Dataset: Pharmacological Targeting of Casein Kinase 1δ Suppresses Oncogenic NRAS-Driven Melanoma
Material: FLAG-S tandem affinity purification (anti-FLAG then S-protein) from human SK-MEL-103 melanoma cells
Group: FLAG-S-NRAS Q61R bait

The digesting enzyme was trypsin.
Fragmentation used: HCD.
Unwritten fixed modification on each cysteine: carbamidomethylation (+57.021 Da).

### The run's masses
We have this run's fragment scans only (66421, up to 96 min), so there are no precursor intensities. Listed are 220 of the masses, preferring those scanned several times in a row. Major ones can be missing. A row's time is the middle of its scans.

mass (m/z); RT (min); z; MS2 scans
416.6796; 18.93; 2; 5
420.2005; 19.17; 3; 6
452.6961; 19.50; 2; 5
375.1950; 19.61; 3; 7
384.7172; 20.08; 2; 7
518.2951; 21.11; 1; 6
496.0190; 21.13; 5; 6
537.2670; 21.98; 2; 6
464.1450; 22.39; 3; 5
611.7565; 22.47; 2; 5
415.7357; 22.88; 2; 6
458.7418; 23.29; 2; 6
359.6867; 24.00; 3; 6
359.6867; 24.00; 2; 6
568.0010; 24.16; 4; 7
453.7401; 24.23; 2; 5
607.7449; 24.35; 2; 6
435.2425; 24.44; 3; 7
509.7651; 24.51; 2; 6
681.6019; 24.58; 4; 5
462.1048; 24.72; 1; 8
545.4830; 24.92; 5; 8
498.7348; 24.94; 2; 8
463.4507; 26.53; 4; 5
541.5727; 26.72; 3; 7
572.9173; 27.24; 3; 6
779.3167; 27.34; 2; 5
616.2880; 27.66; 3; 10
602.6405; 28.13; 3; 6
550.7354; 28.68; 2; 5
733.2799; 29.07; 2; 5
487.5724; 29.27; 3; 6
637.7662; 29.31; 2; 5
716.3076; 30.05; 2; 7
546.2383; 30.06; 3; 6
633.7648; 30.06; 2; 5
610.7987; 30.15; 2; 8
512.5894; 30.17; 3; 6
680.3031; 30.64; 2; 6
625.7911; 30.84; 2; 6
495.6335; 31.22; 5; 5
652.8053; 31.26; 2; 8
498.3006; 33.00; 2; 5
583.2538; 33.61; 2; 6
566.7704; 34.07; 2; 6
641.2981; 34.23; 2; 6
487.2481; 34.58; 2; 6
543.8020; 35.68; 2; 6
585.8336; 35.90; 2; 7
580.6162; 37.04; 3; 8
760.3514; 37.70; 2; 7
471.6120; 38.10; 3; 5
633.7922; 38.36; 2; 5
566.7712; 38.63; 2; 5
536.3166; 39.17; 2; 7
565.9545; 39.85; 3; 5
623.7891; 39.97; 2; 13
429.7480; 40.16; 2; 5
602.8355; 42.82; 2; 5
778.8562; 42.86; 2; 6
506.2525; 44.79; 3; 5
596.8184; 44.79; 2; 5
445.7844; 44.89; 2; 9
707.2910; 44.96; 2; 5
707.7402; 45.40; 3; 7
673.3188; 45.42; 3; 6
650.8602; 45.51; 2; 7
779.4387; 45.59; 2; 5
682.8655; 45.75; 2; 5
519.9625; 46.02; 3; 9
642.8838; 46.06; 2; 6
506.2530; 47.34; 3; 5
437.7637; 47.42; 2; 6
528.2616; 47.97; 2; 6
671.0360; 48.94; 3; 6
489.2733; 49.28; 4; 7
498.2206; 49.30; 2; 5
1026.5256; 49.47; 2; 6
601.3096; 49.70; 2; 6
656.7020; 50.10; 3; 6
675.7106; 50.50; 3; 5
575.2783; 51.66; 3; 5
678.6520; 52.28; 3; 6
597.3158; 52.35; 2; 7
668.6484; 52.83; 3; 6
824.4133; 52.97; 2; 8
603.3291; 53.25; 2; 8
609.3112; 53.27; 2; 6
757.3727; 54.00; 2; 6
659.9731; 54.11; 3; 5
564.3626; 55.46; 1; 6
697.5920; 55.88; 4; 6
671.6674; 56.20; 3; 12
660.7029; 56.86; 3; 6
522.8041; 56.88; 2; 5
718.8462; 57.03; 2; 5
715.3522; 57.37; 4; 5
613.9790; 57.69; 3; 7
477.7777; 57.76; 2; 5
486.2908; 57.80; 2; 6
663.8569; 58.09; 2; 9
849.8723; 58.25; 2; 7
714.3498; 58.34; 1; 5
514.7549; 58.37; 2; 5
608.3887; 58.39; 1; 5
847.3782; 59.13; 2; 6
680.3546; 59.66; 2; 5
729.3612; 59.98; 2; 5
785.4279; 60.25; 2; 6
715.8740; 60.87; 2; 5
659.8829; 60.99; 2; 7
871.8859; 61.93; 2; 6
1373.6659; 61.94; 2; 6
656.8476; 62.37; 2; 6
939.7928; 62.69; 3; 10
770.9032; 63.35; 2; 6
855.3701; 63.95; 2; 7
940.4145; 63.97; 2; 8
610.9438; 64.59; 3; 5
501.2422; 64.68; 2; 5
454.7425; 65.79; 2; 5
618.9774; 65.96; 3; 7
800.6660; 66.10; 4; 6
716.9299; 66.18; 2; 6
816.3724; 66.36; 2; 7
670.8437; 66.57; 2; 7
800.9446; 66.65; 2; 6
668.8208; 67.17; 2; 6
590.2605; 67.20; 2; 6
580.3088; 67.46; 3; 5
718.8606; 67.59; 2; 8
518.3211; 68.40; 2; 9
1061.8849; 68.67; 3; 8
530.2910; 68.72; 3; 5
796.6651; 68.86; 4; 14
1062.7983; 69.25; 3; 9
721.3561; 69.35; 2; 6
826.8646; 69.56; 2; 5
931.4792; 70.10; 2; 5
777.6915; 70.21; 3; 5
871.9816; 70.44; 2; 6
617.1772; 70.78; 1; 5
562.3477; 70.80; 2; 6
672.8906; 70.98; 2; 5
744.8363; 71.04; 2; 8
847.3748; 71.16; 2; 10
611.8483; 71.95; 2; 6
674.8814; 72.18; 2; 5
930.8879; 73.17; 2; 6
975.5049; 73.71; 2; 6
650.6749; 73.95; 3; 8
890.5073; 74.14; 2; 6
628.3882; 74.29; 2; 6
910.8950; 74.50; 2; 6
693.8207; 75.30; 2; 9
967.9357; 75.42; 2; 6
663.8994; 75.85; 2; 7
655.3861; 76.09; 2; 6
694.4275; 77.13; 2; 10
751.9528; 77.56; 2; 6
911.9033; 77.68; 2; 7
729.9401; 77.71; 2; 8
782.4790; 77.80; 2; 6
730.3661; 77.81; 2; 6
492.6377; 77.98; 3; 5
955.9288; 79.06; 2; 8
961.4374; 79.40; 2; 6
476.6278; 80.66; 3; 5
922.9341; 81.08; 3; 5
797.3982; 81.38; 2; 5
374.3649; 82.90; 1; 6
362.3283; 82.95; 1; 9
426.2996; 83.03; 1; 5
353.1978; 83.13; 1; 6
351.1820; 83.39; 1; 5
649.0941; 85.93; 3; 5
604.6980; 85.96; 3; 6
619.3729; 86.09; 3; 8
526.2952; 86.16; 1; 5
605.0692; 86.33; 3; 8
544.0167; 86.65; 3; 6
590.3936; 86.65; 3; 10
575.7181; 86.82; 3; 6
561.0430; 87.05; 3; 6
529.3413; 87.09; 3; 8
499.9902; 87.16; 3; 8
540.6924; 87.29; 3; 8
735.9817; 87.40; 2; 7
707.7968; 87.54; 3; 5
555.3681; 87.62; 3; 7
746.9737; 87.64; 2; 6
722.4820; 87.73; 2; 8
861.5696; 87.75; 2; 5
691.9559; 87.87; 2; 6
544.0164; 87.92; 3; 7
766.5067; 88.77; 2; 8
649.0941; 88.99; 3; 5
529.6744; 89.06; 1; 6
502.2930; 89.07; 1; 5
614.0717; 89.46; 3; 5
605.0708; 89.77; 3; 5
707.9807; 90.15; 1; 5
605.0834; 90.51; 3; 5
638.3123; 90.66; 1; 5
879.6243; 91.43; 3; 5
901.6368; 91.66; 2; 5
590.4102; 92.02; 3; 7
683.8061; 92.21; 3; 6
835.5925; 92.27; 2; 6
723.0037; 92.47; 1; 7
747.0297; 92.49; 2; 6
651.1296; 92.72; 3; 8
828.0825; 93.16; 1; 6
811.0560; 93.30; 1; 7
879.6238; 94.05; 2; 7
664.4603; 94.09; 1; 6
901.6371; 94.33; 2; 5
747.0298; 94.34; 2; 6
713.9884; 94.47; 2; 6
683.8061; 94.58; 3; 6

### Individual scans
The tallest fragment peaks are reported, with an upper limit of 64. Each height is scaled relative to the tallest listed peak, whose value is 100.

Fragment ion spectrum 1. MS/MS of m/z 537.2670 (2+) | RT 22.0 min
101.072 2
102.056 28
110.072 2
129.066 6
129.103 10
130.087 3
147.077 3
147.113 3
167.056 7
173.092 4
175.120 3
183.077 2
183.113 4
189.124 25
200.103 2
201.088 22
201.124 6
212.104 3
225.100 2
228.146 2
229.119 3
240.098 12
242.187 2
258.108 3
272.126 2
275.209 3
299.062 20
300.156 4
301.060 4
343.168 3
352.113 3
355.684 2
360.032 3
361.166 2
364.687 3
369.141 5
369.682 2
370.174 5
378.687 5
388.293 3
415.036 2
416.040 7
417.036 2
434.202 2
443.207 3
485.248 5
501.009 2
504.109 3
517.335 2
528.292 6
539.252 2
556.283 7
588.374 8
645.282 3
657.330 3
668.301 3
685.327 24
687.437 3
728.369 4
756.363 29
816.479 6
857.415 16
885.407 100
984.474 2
Match: AREQAEAEVA
Probability: 99%
Source protein: Isoform 2 of Tropomyosin alpha-3 chain (TPM3, P06753-2) (or a close relative)
Assigned peaks: 189.124 is y2, 228.146 is b2, 485.248 is b4, 556.283 is b5, 685.327 is b6, 343.168 is b6^2+, 756.363 is b7, 378.687 is b7^2+, 885.407 is b8, 443.207 is b8^2+, 984.474 is b9, 300.156 is y3-H2O, 539.252 is b5-NH3, 668.301 is b6-NH3, 369.682 is b7-H2O^2+, 370.174 is b7-NH3^2+, 434.202 is b8-H2O^2+, 528.292 is a5, 657.330 is a6, 728.369 is a7, 857.415 is a8, 173.092 is int AE-CO, 183.077 is int AE-H2O, 200.103 is int QA, 201.088 is int AE, 201.124 is int EV-CO, 229.119 is int EV, 240.098 is int EQ-H2O, 258.108 is int EQ, 272.126 is int AEA, 101.072 is immonium Q, 102.056 is immonium E

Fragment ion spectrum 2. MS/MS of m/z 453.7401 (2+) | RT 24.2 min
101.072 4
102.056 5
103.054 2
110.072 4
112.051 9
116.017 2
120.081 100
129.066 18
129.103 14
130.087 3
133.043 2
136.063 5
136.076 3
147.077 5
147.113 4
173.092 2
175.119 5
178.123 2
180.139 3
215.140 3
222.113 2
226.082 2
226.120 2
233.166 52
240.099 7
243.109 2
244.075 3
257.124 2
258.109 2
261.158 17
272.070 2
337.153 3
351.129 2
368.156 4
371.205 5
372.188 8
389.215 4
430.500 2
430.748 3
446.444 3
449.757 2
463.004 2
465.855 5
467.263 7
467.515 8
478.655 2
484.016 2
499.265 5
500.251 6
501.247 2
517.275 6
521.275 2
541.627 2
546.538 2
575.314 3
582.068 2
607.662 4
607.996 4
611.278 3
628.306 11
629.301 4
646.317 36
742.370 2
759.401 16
Match: FLEQQNK
Probability: 98%
Source protein: Keratin, type II cuticular Hb6 (KRT86, O43790) (or a close relative), a common contaminant
Assigned peaks: 147.113 is y1, 389.215 is y3, 517.275 is y4, 759.401 is y6, 261.158 is b2, 646.317 is b5, 129.103 is y1-H2O, 130.087 is y1-NH3, 371.205 is y3-H2O, 499.265 is y4-H2O, 742.370 is y6-NH3, 372.188 is b3-H2O, 500.251 is b4-H2O, 628.306 is b5-H2O, 233.166 is a2, 240.099 is int EQ-H2O, 243.109 is int QN, 257.124 is int QQ, 258.109 is int EQ, 101.072 is immonium Q, 102.056 is immonium E, 120.081 is immonium F

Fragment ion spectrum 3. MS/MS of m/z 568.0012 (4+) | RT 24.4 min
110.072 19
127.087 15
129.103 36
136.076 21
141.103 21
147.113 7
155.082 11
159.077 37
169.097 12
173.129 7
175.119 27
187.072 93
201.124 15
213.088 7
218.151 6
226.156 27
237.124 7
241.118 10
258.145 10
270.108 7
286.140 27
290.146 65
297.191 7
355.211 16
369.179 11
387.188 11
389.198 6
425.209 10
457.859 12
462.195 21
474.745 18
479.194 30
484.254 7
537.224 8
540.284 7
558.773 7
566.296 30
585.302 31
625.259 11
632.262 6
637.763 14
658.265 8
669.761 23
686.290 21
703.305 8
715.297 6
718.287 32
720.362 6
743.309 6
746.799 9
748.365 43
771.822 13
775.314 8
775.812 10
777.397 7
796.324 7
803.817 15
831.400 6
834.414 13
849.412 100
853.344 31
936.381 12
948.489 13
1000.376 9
Match: APKPDGPGGGPGGSHM(+15.99)GGNYGDDR
Probability: 99%
Source protein: RNA-binding protein FUS (FUS, P35637)
Assigned peaks: 175.119 is y1, 290.146 is y2, 462.195 is y4, 625.259 is y5, 796.324 is y7, 853.344 is y8, 1000.376 is y9, 669.761 is y13^2+, 718.287 is y14^2+, 479.194 is y14^3+, 746.799 is y15^2+, 775.314 is y16^2+, 803.817 is y17^2+, 658.265 is y21^3+, 169.097 is b2, 297.191 is b3, 566.296 is b6, 720.362 is b8, 777.397 is b9, 389.198 is b9^2+, 834.414 is b10, 936.381 is y9-CH4SO, 637.763 is y13-CH4SO^2+, 686.290 is y14-CH4SO^2+, 743.309 is y16-CH4SO^2+, 771.822 is y17-CH4SO^2+, 141.103 is a2, 270.108 is int PDG, 110.072 is immonium H, 136.076 is immonium Y, 775.812 is y16^2+ 13C

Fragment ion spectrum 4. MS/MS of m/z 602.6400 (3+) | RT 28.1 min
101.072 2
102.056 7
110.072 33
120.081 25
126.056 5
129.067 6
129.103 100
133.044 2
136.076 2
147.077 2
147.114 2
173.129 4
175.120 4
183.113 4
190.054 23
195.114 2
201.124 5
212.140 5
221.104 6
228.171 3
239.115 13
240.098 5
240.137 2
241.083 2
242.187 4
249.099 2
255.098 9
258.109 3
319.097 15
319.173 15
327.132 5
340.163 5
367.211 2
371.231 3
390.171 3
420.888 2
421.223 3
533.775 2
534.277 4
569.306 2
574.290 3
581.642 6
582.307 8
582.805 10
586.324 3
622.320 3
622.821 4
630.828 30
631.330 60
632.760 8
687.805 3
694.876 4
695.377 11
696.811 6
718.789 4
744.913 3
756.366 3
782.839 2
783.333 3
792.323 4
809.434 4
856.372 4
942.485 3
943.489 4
Match: (+42.01)-M(+15.99)EVKPPPGRPQPDSGR
Probability: 99%
Source protein: Heterogeneous nuclear ribonucleoprotein A3 (HNRNPA3, P51991)
Assigned peaks: 175.120 is y1, 319.173 is y3, 756.366 is y7, 533.775 is y10^2+, 582.307 is y11^2+, 630.828 is y12^2+, 694.876 is y13^2+, 190.054 is b1, 319.097 is b2, 622.320 is y12-NH3^2+, 255.098 is b2-CH4SO, 390.171 is a3, 101.072 is immonium Q, 102.056 is immonium E, 582.805 is y11^2+ 13C, 622.821 is y12-NH3^2+ 13C

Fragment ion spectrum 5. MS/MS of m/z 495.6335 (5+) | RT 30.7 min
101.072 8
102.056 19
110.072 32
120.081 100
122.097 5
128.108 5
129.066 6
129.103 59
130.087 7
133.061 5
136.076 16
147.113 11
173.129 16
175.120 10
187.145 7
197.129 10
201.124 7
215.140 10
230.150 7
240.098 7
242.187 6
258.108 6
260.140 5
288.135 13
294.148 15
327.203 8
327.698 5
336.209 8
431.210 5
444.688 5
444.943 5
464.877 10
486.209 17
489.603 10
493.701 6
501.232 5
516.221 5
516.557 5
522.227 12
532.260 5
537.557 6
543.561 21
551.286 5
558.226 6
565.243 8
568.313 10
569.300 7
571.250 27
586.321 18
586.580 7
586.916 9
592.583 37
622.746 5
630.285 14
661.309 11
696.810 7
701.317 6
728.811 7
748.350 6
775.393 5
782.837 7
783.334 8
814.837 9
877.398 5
Match: LKEQSIFGDHRDEEEETHM(+15.99)K
Probability: 99%
Source protein: Drebrin (DBN1, Q16643)
Assigned peaks: 147.113 is y1, 294.148 is y2, 431.210 is y3, 532.260 is y4, 728.811 is y11^2+, 486.209 is y11^3+, 814.837 is y13^2+, 543.561 is y13^3+, 592.583 is y14^3+, 630.285 is y15^3+, 242.187 is b2, 586.321 is b5, 129.103 is y1-H2O, 130.087 is y1-NH3, 230.150 is y2-CH4SO, 696.810 is y11-CH4SO^2+, 782.837 is y13-CH4SO^2+, 568.313 is b5-H2O, 569.300 is b5-NH3, 173.129 is int SI-CO, 201.124 is int SI, 240.098 is int EQ-H2O, 258.108 is int EQ, 101.072 is immonium Q, 102.056 is immonium E, 110.072 is immonium H, 120.081 is immonium F, 783.334 is y13-CH4SO^2+ 13C

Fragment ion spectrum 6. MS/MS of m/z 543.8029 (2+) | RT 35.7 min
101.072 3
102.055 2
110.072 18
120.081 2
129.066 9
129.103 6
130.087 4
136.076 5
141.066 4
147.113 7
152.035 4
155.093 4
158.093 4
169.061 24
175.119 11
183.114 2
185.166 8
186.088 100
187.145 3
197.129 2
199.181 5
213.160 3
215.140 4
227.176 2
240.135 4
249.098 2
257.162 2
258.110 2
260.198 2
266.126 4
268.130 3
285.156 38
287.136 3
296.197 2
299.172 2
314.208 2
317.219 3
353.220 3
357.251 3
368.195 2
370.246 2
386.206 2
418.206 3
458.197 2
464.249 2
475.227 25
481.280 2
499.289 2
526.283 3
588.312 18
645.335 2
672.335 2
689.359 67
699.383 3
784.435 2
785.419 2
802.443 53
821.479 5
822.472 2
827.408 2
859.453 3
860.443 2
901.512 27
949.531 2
Match: HQVEYLGLK
Probability: 85%
Source protein: Unconventional myosin-Ie (MYO1E, Q12965) (or a close relative)
Assigned peaks: 147.113 is y1, 260.198 is y2, 317.219 is y3, 821.479 is y7, 949.531 is y8, 266.126 is b2, 827.408 is b7, 129.103 is y1-H2O, 130.087 is y1-NH3, 249.098 is b2-NH3, 101.072 is immonium Q, 102.055 is immonium E, 110.072 is immonium H, 136.076 is immonium Y

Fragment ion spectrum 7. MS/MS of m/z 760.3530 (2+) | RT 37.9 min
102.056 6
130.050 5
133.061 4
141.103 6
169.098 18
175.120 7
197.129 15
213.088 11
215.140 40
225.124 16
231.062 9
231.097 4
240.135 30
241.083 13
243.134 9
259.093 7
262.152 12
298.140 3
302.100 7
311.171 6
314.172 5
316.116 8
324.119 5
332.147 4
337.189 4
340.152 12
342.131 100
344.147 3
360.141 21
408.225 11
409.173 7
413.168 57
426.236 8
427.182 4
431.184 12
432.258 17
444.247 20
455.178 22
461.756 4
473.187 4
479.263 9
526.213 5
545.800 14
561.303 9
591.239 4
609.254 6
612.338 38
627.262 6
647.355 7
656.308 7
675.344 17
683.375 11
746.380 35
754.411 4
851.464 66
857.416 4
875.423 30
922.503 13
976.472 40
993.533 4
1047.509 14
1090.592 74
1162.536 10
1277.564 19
Match: ELDDATEANEGLSR
Probability: 99%
Source protein: Myosin-10 (MYH10, P35580)
Assigned peaks: 175.120 is y1, 262.152 is y2, 432.258 is y4, 561.303 is y5, 675.344 is y6, 746.380 is y7, 875.423 is y8, 976.472 is y9, 1047.509 is y10, 1162.536 is y11, 1277.564 is y12, 243.134 is b2, 473.187 is b4, 857.416 is y8-H2O, 225.124 is b2-H2O, 340.152 is b3-H2O, 455.178 is b4-H2O, 526.213 is b5-H2O, 627.262 is b6-H2O, 102.056 is a1, 215.140 is a2, 302.100 is int DDA, 344.147 is int LDD

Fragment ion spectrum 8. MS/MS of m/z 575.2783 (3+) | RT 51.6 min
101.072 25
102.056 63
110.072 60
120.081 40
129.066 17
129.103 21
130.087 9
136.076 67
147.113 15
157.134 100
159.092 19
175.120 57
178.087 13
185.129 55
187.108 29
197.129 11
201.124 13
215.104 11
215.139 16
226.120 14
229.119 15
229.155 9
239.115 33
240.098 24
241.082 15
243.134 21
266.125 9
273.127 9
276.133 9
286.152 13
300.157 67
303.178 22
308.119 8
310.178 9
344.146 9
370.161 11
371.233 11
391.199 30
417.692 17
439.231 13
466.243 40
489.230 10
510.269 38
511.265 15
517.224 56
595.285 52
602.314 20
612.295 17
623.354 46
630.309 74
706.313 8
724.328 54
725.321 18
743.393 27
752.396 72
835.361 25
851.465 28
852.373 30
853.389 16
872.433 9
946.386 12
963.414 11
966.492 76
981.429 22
Match: HTMFILEQEEYQR
Probability: 99%
Source protein: Myosin-9 (MYH9, P35579) (or a close relative)
Assigned peaks: 175.120 is y1, 303.178 is y2, 466.243 is y3, 595.285 is y4, 724.328 is y5, 981.429 is y7, 239.115 is b2, 517.224 is b4, 630.309 is b5, 743.393 is b6, 872.433 is b7, 286.152 is y2-NH3, 706.313 is y5-H2O, 835.361 is y6-NH3, 417.692 is y6-H2O^2+, 963.414 is y7-H2O, 612.295 is b5-H2O, 489.230 is a4, 602.314 is a5, 215.139 is int LE-CO, 243.134 is int LE, 101.072 is immonium Q, 102.056 is immonium E, 110.072 is immonium H, 120.081 is immonium F, 136.076 is immonium Y

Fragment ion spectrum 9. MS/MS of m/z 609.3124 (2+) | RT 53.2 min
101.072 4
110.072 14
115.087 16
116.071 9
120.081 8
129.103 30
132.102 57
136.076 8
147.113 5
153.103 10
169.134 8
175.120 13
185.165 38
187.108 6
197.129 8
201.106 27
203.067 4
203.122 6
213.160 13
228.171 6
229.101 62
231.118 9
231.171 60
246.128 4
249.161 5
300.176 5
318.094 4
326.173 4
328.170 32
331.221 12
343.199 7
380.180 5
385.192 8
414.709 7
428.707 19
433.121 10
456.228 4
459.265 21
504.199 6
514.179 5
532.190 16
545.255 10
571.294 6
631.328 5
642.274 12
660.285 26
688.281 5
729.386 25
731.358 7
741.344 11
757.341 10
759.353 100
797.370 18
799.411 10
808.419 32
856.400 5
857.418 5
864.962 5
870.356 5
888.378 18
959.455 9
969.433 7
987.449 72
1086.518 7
Match: VKDSDDVPMVL
Probability: 99%
Source protein: GTPase NRas (NRAS, P01111) (or a close relative)
Assigned peaks: 132.102 is y1, 231.171 is y2, 459.265 is y4, 228.171 is b2, 343.199 is b3, 545.255 is b5, 660.285 is b6, 759.353 is b7, 380.180 is b7^2+, 856.400 is b8, 428.707 is b8^2+, 987.449 is b9, 1086.518 is b10, 213.160 is y2-H2O, 326.173 is b3-NH3, 642.274 is b6-H2O, 741.344 is b7-H2O, 969.433 is b9-H2O, 731.358 is a7, 959.455 is a9, 169.134 is int VP-CO, 197.129 is int VP, 201.106 is int PM-CO, 203.067 is int DS, 203.122 is int MV-CO, 229.101 is int PM, 231.118 is int MV, 318.094 is int DSD, 328.170 is int VPM, 433.121 is int DSDD

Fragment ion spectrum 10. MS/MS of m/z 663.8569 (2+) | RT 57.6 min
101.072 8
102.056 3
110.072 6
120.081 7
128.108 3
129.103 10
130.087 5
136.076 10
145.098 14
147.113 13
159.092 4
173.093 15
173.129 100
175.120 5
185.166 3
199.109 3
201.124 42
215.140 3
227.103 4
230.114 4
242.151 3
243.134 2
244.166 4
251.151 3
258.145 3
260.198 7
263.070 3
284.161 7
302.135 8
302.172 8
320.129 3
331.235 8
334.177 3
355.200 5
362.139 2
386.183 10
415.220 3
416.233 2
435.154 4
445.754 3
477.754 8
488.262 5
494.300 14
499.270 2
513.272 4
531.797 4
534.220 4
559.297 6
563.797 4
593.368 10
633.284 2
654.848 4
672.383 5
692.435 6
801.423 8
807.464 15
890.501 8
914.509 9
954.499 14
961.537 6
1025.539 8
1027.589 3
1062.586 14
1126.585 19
Match: TVTAM(+15.99)DVVYALK
Probability: 99%
Source protein: Histone H4 (H4C1, P62805)
Assigned peaks: 147.113 is y1, 260.198 is y2, 331.235 is y3, 494.300 is y4, 593.368 is y5, 692.435 is y6, 807.464 is y7, 954.499 is y8, 477.754 is y8^2+, 1025.539 is y9, 513.272 is y9^2+, 1126.585 is y10, 563.797 is y10^2+, 201.124 is b2, 302.172 is b3, 129.103 is y1-H2O, 130.087 is y1-NH3, 890.501 is y8-CH4SO, 445.754 is y8-CH4SO^2+, 961.537 is y9-CH4SO, 1062.586 is y10-CH4SO, 531.797 is y10-CH4SO^2+, 284.161 is b3-H2O, 355.200 is b4-H2O, 173.129 is a2, 654.848 is p-H2O^2+, 145.098 is int TA-CO, 173.093 is int TA, 263.070 is int M(+15.99)D, 320.129 is int TAM(+15.99), 334.177 is int VYA, 362.139 is int M(+15.99)DV, 435.154 is int TAM(+15.99)D, 136.076 is immonium Y

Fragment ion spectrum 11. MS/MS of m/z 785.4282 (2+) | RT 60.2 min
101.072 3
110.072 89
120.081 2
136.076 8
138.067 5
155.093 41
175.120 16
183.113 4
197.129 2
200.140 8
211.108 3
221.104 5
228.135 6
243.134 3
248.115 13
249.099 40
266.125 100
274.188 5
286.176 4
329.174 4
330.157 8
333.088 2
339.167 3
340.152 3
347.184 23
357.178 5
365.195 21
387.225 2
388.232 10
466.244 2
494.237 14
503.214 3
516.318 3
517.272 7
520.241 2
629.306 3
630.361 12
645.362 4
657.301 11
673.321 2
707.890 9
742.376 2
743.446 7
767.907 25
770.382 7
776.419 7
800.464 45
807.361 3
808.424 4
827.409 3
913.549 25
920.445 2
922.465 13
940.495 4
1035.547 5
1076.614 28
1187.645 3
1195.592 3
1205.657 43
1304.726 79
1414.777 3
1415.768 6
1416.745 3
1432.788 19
Match: HQVEYLGLLENVR
Probability: 99%
Source protein: Unconventional myosin-Id (MYO1D, O94832)
Assigned peaks: 175.120 is y1, 274.188 is y2, 388.232 is y3, 517.272 is y4, 630.361 is y5, 743.446 is y6, 800.464 is y7, 913.549 is y8, 1076.614 is y9, 1205.657 is y10, 1304.726 is y11, 1432.788 is y12, 266.125 is b2, 365.195 is b3, 494.237 is b4, 657.301 is b5, 770.382 is b6, 827.409 is b7, 940.495 is b8, 1187.645 is y10-H2O, 1414.777 is y12-H2O, 1415.768 is y12-NH3, 707.890 is y12-H2O^2+, 248.115 is b2-H2O, 249.099 is b2-NH3, 347.184 is b3-H2O, 466.244 is a4, 629.306 is a5, 776.419 is p-H2O^2+, 200.140 is int QV-CO, 228.135 is int QV, 243.134 is int LE, 339.167 is int QVE-H2O, 357.178 is int QVE, 520.241 is int QVEY, 101.072 is immonium Q, 110.072 is immonium H, 136.076 is immonium Y

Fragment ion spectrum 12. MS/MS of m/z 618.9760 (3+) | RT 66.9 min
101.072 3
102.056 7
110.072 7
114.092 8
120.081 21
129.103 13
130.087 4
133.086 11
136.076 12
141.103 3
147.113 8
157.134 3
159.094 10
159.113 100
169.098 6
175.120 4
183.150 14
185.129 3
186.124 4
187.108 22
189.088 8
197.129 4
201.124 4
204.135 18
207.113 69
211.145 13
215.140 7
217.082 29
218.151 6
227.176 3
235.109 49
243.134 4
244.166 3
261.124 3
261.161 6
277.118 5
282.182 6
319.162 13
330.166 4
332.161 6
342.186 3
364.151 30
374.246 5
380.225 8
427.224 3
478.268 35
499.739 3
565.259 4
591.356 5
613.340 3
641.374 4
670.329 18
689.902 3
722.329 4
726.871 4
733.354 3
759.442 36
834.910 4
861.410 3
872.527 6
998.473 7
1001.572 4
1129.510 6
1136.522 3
Match: SVSELPIMHQDWLN(+0.98)GK
Probability: 99%
Assigned peaks: 147.113 is y1, 204.135 is y2, 319.162 is y3, 733.354 is y6, 861.410 is y7, 998.473 is y8, 499.739 is y8^2+, 1129.510 is y9, 565.259 is y9^2+, 670.329 is y11^2+, 726.871 is y12^2+, 834.910 is y14^2+, 187.108 is b2, 129.103 is y1-H2O, 130.087 is y1-NH3, 186.124 is y2-H2O, 169.098 is b2-H2O, 159.113 is a2, 330.166 is int SEL, 342.186 is int PIM, 722.329 is int PIMHQD, 101.072 is immonium Q, 102.056 is immonium E, 110.072 is immonium H, 159.094 is immonium W

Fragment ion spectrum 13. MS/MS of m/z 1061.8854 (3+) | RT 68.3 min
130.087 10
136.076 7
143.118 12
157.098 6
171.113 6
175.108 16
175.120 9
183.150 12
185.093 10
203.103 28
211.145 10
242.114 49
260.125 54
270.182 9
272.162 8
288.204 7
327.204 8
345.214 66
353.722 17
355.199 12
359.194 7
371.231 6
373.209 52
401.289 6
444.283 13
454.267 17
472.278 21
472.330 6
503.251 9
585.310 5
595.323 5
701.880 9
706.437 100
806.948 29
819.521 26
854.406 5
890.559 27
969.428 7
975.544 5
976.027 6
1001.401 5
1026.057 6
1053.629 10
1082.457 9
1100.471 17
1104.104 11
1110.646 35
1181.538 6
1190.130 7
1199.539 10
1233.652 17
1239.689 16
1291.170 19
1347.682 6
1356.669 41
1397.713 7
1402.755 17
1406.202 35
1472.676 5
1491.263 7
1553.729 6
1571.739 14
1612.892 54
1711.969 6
Match: TTGIVMDSGDGVTHTVPIYEGYALPHAILR
Probability: 99%
Source protein: Actin, cytoplasmic 2 (ACTG1, P63261) (or a close relative)
Assigned peaks: 175.120 is y1, 288.204 is y2, 401.289 is y3, 472.330 is y4, 706.437 is y6, 353.722 is y6^2+, 819.521 is y7, 890.559 is y8, 1053.629 is y9, 1110.646 is y10, 1239.689 is y11, 1402.755 is y12, 701.880 is y12^2+, 1612.892 is y14, 806.948 is y14^2+, 1711.969 is y15, 975.544 is y17^2+, 1026.057 is y18^2+, 1104.104 is y20^2+, 1190.130 is y22^2+, 1233.652 is y23^2+, 1291.170 is y24^2+, 1406.202 is y26^2+, 1491.263 is y28^2+, 203.103 is b2, 260.125 is b3, 373.209 is b4, 472.278 is b5, 1472.676 is b15, 1571.739 is b16, 1356.669 is b26^2+, 345.214 is y6-NH3^2+, 1347.682 is y25-H2O^2+, 1397.713 is y26-NH3^2+, 185.093 is b2-H2O, 242.114 is b3-H2O, 355.199 is b4-H2O, 454.267 is b5-H2O, 585.310 is b6-H2O, 1553.729 is b16-H2O, 175.108 is a2, 444.283 is a5, 143.118 is int GI-CO, 157.098 is int GV, 171.113 is int GI, 183.150 is int PI-CO, 211.145 is int PI, 270.182 is int GIV, 272.162 is int TGI, 371.231 is int TGIV, 503.251 is int PIYE, 136.076 is immonium Y

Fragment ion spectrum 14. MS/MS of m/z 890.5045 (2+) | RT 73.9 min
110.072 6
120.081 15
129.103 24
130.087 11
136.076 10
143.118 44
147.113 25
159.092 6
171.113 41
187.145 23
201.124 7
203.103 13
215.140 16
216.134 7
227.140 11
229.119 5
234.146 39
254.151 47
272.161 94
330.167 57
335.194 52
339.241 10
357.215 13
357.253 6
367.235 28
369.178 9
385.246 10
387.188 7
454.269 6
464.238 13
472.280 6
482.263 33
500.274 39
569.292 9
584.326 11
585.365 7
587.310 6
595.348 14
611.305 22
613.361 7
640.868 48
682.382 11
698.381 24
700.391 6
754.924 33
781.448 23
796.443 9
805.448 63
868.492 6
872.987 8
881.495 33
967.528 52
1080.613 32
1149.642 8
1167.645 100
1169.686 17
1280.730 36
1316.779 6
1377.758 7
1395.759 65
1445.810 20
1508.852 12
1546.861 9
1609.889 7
Match: GITIDISLWK(+42.05)FETSK
Probability: 90%
Source protein: Elongation factor 1-alpha 1 (EEF1A1, P68104) (or a close relative)
Assigned peaks: 147.113 is y1, 234.146 is y2, 335.194 is y3, 464.238 is y4, 611.305 is y5, 781.448 is y6, 967.528 is y7, 1080.613 is y8, 1167.645 is y9, 584.326 is y9^2+, 1280.730 is y10, 640.868 is y10^2+, 1395.759 is y11, 698.381 is y11^2+, 1508.852 is y12, 754.924 is y12^2+, 1609.889 is y13, 805.448 is y13^2+, 171.113 is b2, 272.161 is b3, 385.246 is b4, 500.274 is b5, 613.361 is b6, 700.391 is b7, 1169.686 is b10, 1445.810 is b12, 1546.861 is b13, 129.103 is y1-H2O, 130.087 is y1-NH3, 216.134 is y2-H2O, 1149.642 is y9-H2O, 1377.758 is y11-H2O, 796.443 is y13-H2O^2+, 254.151 is b3-H2O, 367.235 is b4-H2O, 482.263 is b5-H2O, 595.348 is b6-H2O, 682.382 is b7-H2O, 143.118 is a2, 357.253 is a4, 472.280 is a5, 585.365 is a6, 881.495 is p-H2O^2+, 187.145 is int IT-CO, 201.124 is int IS, 215.140 is int IT, 229.119 is int ID, 330.167 is int TID, 120.081 is immonium F, 159.092 is immonium W

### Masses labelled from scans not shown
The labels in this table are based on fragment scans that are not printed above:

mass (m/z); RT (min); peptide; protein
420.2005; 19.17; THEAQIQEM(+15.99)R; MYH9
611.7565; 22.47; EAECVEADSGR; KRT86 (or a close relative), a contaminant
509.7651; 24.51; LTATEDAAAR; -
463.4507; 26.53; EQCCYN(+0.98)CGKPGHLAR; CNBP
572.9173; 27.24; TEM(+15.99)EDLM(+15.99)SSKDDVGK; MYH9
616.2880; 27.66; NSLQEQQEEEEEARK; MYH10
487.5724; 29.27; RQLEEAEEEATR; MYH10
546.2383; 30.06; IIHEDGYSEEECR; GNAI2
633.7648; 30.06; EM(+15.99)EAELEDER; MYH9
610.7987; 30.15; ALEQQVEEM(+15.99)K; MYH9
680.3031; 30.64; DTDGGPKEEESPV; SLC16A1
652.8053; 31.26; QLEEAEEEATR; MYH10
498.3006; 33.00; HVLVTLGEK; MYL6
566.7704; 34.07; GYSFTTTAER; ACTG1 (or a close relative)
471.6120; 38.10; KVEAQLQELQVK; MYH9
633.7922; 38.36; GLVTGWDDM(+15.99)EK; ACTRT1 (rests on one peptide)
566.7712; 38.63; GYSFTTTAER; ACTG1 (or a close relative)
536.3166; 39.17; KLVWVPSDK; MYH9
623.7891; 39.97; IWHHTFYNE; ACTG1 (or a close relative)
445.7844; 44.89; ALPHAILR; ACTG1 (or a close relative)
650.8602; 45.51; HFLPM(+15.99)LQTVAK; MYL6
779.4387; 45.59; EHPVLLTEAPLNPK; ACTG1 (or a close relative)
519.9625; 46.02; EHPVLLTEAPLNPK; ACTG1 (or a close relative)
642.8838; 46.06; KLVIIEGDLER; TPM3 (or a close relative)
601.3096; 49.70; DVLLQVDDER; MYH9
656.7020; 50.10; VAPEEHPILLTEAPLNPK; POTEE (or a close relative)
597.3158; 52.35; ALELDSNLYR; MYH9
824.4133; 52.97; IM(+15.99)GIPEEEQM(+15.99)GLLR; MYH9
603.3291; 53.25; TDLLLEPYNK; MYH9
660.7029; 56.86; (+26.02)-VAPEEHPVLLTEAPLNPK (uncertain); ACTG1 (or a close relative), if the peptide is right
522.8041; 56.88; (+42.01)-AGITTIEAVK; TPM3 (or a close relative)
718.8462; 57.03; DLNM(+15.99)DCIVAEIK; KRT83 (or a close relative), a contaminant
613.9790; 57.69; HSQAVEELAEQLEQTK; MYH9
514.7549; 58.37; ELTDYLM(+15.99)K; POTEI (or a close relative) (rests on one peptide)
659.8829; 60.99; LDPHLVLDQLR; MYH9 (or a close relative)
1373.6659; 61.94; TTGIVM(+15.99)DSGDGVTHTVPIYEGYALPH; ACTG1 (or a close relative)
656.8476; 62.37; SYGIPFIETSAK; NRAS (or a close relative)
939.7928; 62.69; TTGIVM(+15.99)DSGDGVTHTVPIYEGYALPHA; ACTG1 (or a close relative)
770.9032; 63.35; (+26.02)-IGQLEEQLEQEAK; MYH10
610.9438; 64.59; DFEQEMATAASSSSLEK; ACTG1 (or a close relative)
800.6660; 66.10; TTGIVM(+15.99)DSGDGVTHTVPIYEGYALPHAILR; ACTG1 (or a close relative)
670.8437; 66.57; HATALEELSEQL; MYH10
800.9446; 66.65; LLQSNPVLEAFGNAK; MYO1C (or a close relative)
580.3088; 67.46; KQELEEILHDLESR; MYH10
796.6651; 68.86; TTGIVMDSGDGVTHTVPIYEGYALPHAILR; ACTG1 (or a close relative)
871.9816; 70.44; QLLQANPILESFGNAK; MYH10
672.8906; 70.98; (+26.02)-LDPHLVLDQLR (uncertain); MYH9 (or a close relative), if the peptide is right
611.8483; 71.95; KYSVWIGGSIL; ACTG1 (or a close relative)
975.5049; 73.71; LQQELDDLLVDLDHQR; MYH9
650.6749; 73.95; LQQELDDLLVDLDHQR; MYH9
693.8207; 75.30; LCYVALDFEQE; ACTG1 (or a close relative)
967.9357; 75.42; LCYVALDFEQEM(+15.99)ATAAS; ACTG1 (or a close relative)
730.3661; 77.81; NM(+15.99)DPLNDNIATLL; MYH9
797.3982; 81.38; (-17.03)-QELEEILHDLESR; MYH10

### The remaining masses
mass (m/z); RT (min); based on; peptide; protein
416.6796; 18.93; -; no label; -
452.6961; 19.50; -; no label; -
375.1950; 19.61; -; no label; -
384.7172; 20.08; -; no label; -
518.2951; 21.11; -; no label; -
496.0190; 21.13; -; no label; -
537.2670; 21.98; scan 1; AREQAEAEVA; TPM3 (or a close relative)
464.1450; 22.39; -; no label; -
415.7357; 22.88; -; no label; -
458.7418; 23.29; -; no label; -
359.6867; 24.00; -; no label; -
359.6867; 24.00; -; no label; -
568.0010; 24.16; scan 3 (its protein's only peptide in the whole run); APKPDGPGGGPGGSHM(+15.99)GGNYGDDR; FUS (rests on one peptide)
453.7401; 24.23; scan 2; FLEQQNK; KRT86 (or a close relative), a contaminant
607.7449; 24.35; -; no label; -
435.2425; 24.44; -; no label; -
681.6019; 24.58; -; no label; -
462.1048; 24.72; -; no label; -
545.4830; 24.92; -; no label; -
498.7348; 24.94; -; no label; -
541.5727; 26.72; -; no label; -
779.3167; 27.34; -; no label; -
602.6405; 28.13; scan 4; (+42.01)-M(+15.99)EVKPPPGRPQPDSGR; HNRNPA3
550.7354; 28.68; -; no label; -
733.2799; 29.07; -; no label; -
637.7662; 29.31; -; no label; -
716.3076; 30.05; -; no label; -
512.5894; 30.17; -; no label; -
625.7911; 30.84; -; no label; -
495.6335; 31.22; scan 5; LKEQSIFGDHRDEEEETHM(+15.99)K; DBN1
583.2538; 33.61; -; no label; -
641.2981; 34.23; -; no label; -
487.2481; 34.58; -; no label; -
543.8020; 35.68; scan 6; HQVEYLGLK; MYO1E (or a close relative)
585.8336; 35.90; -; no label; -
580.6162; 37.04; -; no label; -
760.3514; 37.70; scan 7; ELDDATEANEGLSR; MYH10
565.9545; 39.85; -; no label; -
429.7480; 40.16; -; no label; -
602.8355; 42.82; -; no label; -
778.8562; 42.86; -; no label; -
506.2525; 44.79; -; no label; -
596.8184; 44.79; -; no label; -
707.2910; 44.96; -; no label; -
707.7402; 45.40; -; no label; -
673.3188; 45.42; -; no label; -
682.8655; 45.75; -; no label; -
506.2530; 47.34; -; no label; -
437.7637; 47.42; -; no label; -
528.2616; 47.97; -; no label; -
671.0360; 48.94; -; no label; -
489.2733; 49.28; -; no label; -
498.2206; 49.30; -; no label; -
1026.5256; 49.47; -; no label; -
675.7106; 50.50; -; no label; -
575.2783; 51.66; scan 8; HTMFILEQEEYQR; MYH9 (or a close relative)
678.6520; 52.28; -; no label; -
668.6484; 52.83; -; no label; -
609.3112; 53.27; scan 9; VKDSDDVPMVL; NRAS (or a close relative)
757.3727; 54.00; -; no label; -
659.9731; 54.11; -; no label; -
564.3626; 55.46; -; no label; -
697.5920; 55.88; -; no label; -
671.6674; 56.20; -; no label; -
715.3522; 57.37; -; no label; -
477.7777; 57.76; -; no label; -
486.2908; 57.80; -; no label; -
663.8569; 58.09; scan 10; TVTAM(+15.99)DVVYALK; H4C1
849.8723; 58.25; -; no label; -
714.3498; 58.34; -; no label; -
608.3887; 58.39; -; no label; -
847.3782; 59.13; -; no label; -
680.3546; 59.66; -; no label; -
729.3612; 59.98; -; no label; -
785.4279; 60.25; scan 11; HQVEYLGLLENVR; MYO1D
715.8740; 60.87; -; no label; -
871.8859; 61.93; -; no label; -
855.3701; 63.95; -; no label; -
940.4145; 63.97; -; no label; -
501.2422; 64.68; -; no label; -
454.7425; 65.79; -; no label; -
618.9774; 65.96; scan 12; SVSELPIMHQDWLN(+0.98)GK; -
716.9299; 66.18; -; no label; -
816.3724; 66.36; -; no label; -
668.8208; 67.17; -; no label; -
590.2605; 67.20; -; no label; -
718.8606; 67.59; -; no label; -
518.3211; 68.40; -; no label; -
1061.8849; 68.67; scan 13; TTGIVMDSGDGVTHTVPIYEGYALPHAILR; ACTG1 (or a close relative)
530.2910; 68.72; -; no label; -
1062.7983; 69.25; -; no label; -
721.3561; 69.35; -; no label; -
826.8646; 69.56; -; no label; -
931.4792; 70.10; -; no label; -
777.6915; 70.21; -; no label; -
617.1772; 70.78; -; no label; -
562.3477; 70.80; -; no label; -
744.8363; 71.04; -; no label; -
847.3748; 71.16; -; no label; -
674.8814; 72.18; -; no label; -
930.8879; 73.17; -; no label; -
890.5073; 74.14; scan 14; GITIDISLWK(+42.05)FETSK; EEF1A1 (or a close relative)
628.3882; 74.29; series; likely a PEG-type polymer or detergent, in a series with steps of C2H4O; -
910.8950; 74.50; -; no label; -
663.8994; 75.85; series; likely a PEG-type polymer or detergent, in a series with steps of C2H4O; -
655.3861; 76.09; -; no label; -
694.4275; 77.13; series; likely a PEG-type polymer or detergent, in a series with steps of C2H4O; -
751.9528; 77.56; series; likely a PEG-type polymer or detergent, in a series with steps of C2H4O; -
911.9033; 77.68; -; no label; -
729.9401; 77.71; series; likely a PEG-type polymer or detergent, in a series with steps of C2H4O; -
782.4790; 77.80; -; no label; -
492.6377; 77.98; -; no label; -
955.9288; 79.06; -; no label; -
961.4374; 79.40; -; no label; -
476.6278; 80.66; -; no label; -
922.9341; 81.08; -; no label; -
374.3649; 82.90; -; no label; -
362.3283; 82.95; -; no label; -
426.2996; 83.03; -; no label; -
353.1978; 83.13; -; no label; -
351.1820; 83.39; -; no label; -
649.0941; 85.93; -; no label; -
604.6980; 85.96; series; likely a PEG-type polymer or detergent, in a series with steps of C2H4O; -
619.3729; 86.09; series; likely a PEG-type polymer or detergent, in a series with steps of C2H4O; -
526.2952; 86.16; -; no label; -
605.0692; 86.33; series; likely a PEG-type polymer or detergent, in a series with steps of C2H4O; -
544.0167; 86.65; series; likely a PEG-type polymer or detergent, in a series with steps of C2H4O; -
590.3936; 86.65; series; likely a PEG-type polymer or detergent, in a series with steps of C2H4O; -
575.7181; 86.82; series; likely a PEG-type polymer or detergent, in a series with steps of C2H4O; -
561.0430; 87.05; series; likely a PEG-type polymer or detergent, in a series with steps of C2H4O; -
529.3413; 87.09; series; likely a PEG-type polymer or detergent, in a series with steps of C2H4O; -
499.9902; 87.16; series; likely a PEG-type polymer or detergent, in a series with steps of C2H4O; -
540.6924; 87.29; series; likely a PEG-type polymer or detergent, in a series with steps of C2H4O; -
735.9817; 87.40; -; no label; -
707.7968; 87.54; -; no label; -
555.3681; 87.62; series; likely a PEG-type polymer or detergent, in a series with steps of C2H4O; -
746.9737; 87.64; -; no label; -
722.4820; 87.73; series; likely a PEG-type polymer or detergent, in a series with steps of C2H4O; -
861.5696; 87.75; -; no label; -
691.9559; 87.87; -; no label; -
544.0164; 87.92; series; likely a PEG-type polymer or detergent, in a series with steps of C2H4O; -
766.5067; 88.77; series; likely a PEG-type polymer or detergent, in a series with steps of C2H4O; -
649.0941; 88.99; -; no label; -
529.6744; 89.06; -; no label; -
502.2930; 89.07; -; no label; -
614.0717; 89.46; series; likely a PEG-type polymer or detergent, in a series with steps of C2H4O; -
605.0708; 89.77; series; likely a PEG-type polymer or detergent, in a series with steps of C2H4O; -
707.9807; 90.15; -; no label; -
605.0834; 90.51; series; likely a PEG-type polymer or detergent, in a series with steps of C2H4O; -
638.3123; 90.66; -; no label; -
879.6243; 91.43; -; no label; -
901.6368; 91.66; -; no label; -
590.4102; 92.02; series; likely a PEG-type polymer or detergent, in a series with steps of C2H4O; -
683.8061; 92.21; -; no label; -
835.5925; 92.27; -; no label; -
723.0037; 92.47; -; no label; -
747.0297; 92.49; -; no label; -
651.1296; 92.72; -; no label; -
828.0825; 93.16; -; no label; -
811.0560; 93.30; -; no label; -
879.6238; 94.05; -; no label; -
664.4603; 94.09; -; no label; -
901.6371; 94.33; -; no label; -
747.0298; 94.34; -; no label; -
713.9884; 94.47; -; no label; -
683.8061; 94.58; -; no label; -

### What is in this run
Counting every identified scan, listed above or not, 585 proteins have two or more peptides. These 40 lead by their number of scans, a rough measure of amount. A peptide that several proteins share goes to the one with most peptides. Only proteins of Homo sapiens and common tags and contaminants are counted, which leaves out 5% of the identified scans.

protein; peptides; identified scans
Myosin-9 (MYH9, P35579); 381; 1486
Actin, cytoplasmic 2 (ACTG1, P63261); 186; 1031
Myosin-10 (MYH10, P35580); 251; 792
Alpha-actinin-4 (ACTN4, O43707); 120; 305
Albumin (ALB, P02769, Bos taurus), a common contaminant; 81; 172
Myosin-14 (MYH14, Q7Z406); 88; 148
Unconventional myosin-Id (MYO1D, O94832); 78; 146
Unconventional myosin-Ic (MYO1C, O00159); 81; 142
Unconventional myosin-VI (MYO6, Q9UM54); 77; 142
Myosin light polypeptide 6 (MYL6, P60660); 40; 141
Myosin regulatory light chain 12A (MYL12A, P19105) (or a close relative); 34; 127
GTPase NRas (NRAS, P01111); 48; 119
Keratin, type II cytoskeletal 1 (KRT1, P04264), a common contaminant; 53; 109
Drebrin (DBN1, Q16643); 30; 106
Unconventional myosin-Ib (MYO1B, O43795); 66; 104
Sodium/potassium-transporting ATPase subunit alpha-1 (ATP1A1, P05023); 46; 89
Heat shock protein HSP 90-beta (HSP90AB1, P08238); 46; 83
Spectrin alpha chain, non-erythrocytic 1 (SPTAN1, Q13813); 56; 82
Keratin, type II cuticular Hb6 (KRT86, O43790) (or a close relative), a common contaminant; 38; 82
Spectrin beta chain, non-erythrocytic 1 (SPTBN1, Q01082); 58; 79
Isoform 2 of Tropomyosin alpha-3 chain (TPM3, P06753-2); 30; 79
Tubulin beta chain (TUBB, P07437); 40; 74
Keratin, type I cytoskeletal 10 (KRT10, P13645), a common contaminant; 32; 71
Elongation factor 1-alpha 1 (EEF1A1, P68104) (or a close relative); 34; 64
Alpha-actinin-1 (ACTN1, P12814); 37; 63
Elongation factor 2 (EEF2, P13639); 41; 59
Amino acid transporter heavy chain SLC3A2 (SLC3A2, P08195); 44; 58
Calmodulin-1 (CALM1, P0DP23); 17; 58
Keratin, type I cytoskeletal 9 (KRT9, P35527), a common contaminant; 32; 54
Tubulin alpha-1B chain (TUBA1B, P68363) (or a close relative); 26; 54
Vimentin (VIM, P08670); 28; 53
Protein flightless-1 homolog (FLII, Q13045); 31; 49
Unconventional myosin-Va (MYO5A, Q9Y4I1); 32; 47
Keratin, type II cytoskeletal 2 epidermal (KRT2, P35908), a common contaminant; 27; 47
Fatty acid synthase (FASN, P49327); 40; 46
Keratin, type I cuticular Ha1 (KRT31, Q15323), a common contaminant; 22; 46
EF-hand domain-containing protein D2 (EFHD2, Q96C19); 18; 46
CCHC-type zinc finger nucleic acid binding protein (CNBP, P62633); 17; 46
Heat shock 70 kDa protein 1A (HSPA1A, P0DMV8); 24; 44
F-actin-capping protein subunit beta (CAPZB, P47756); 22; 43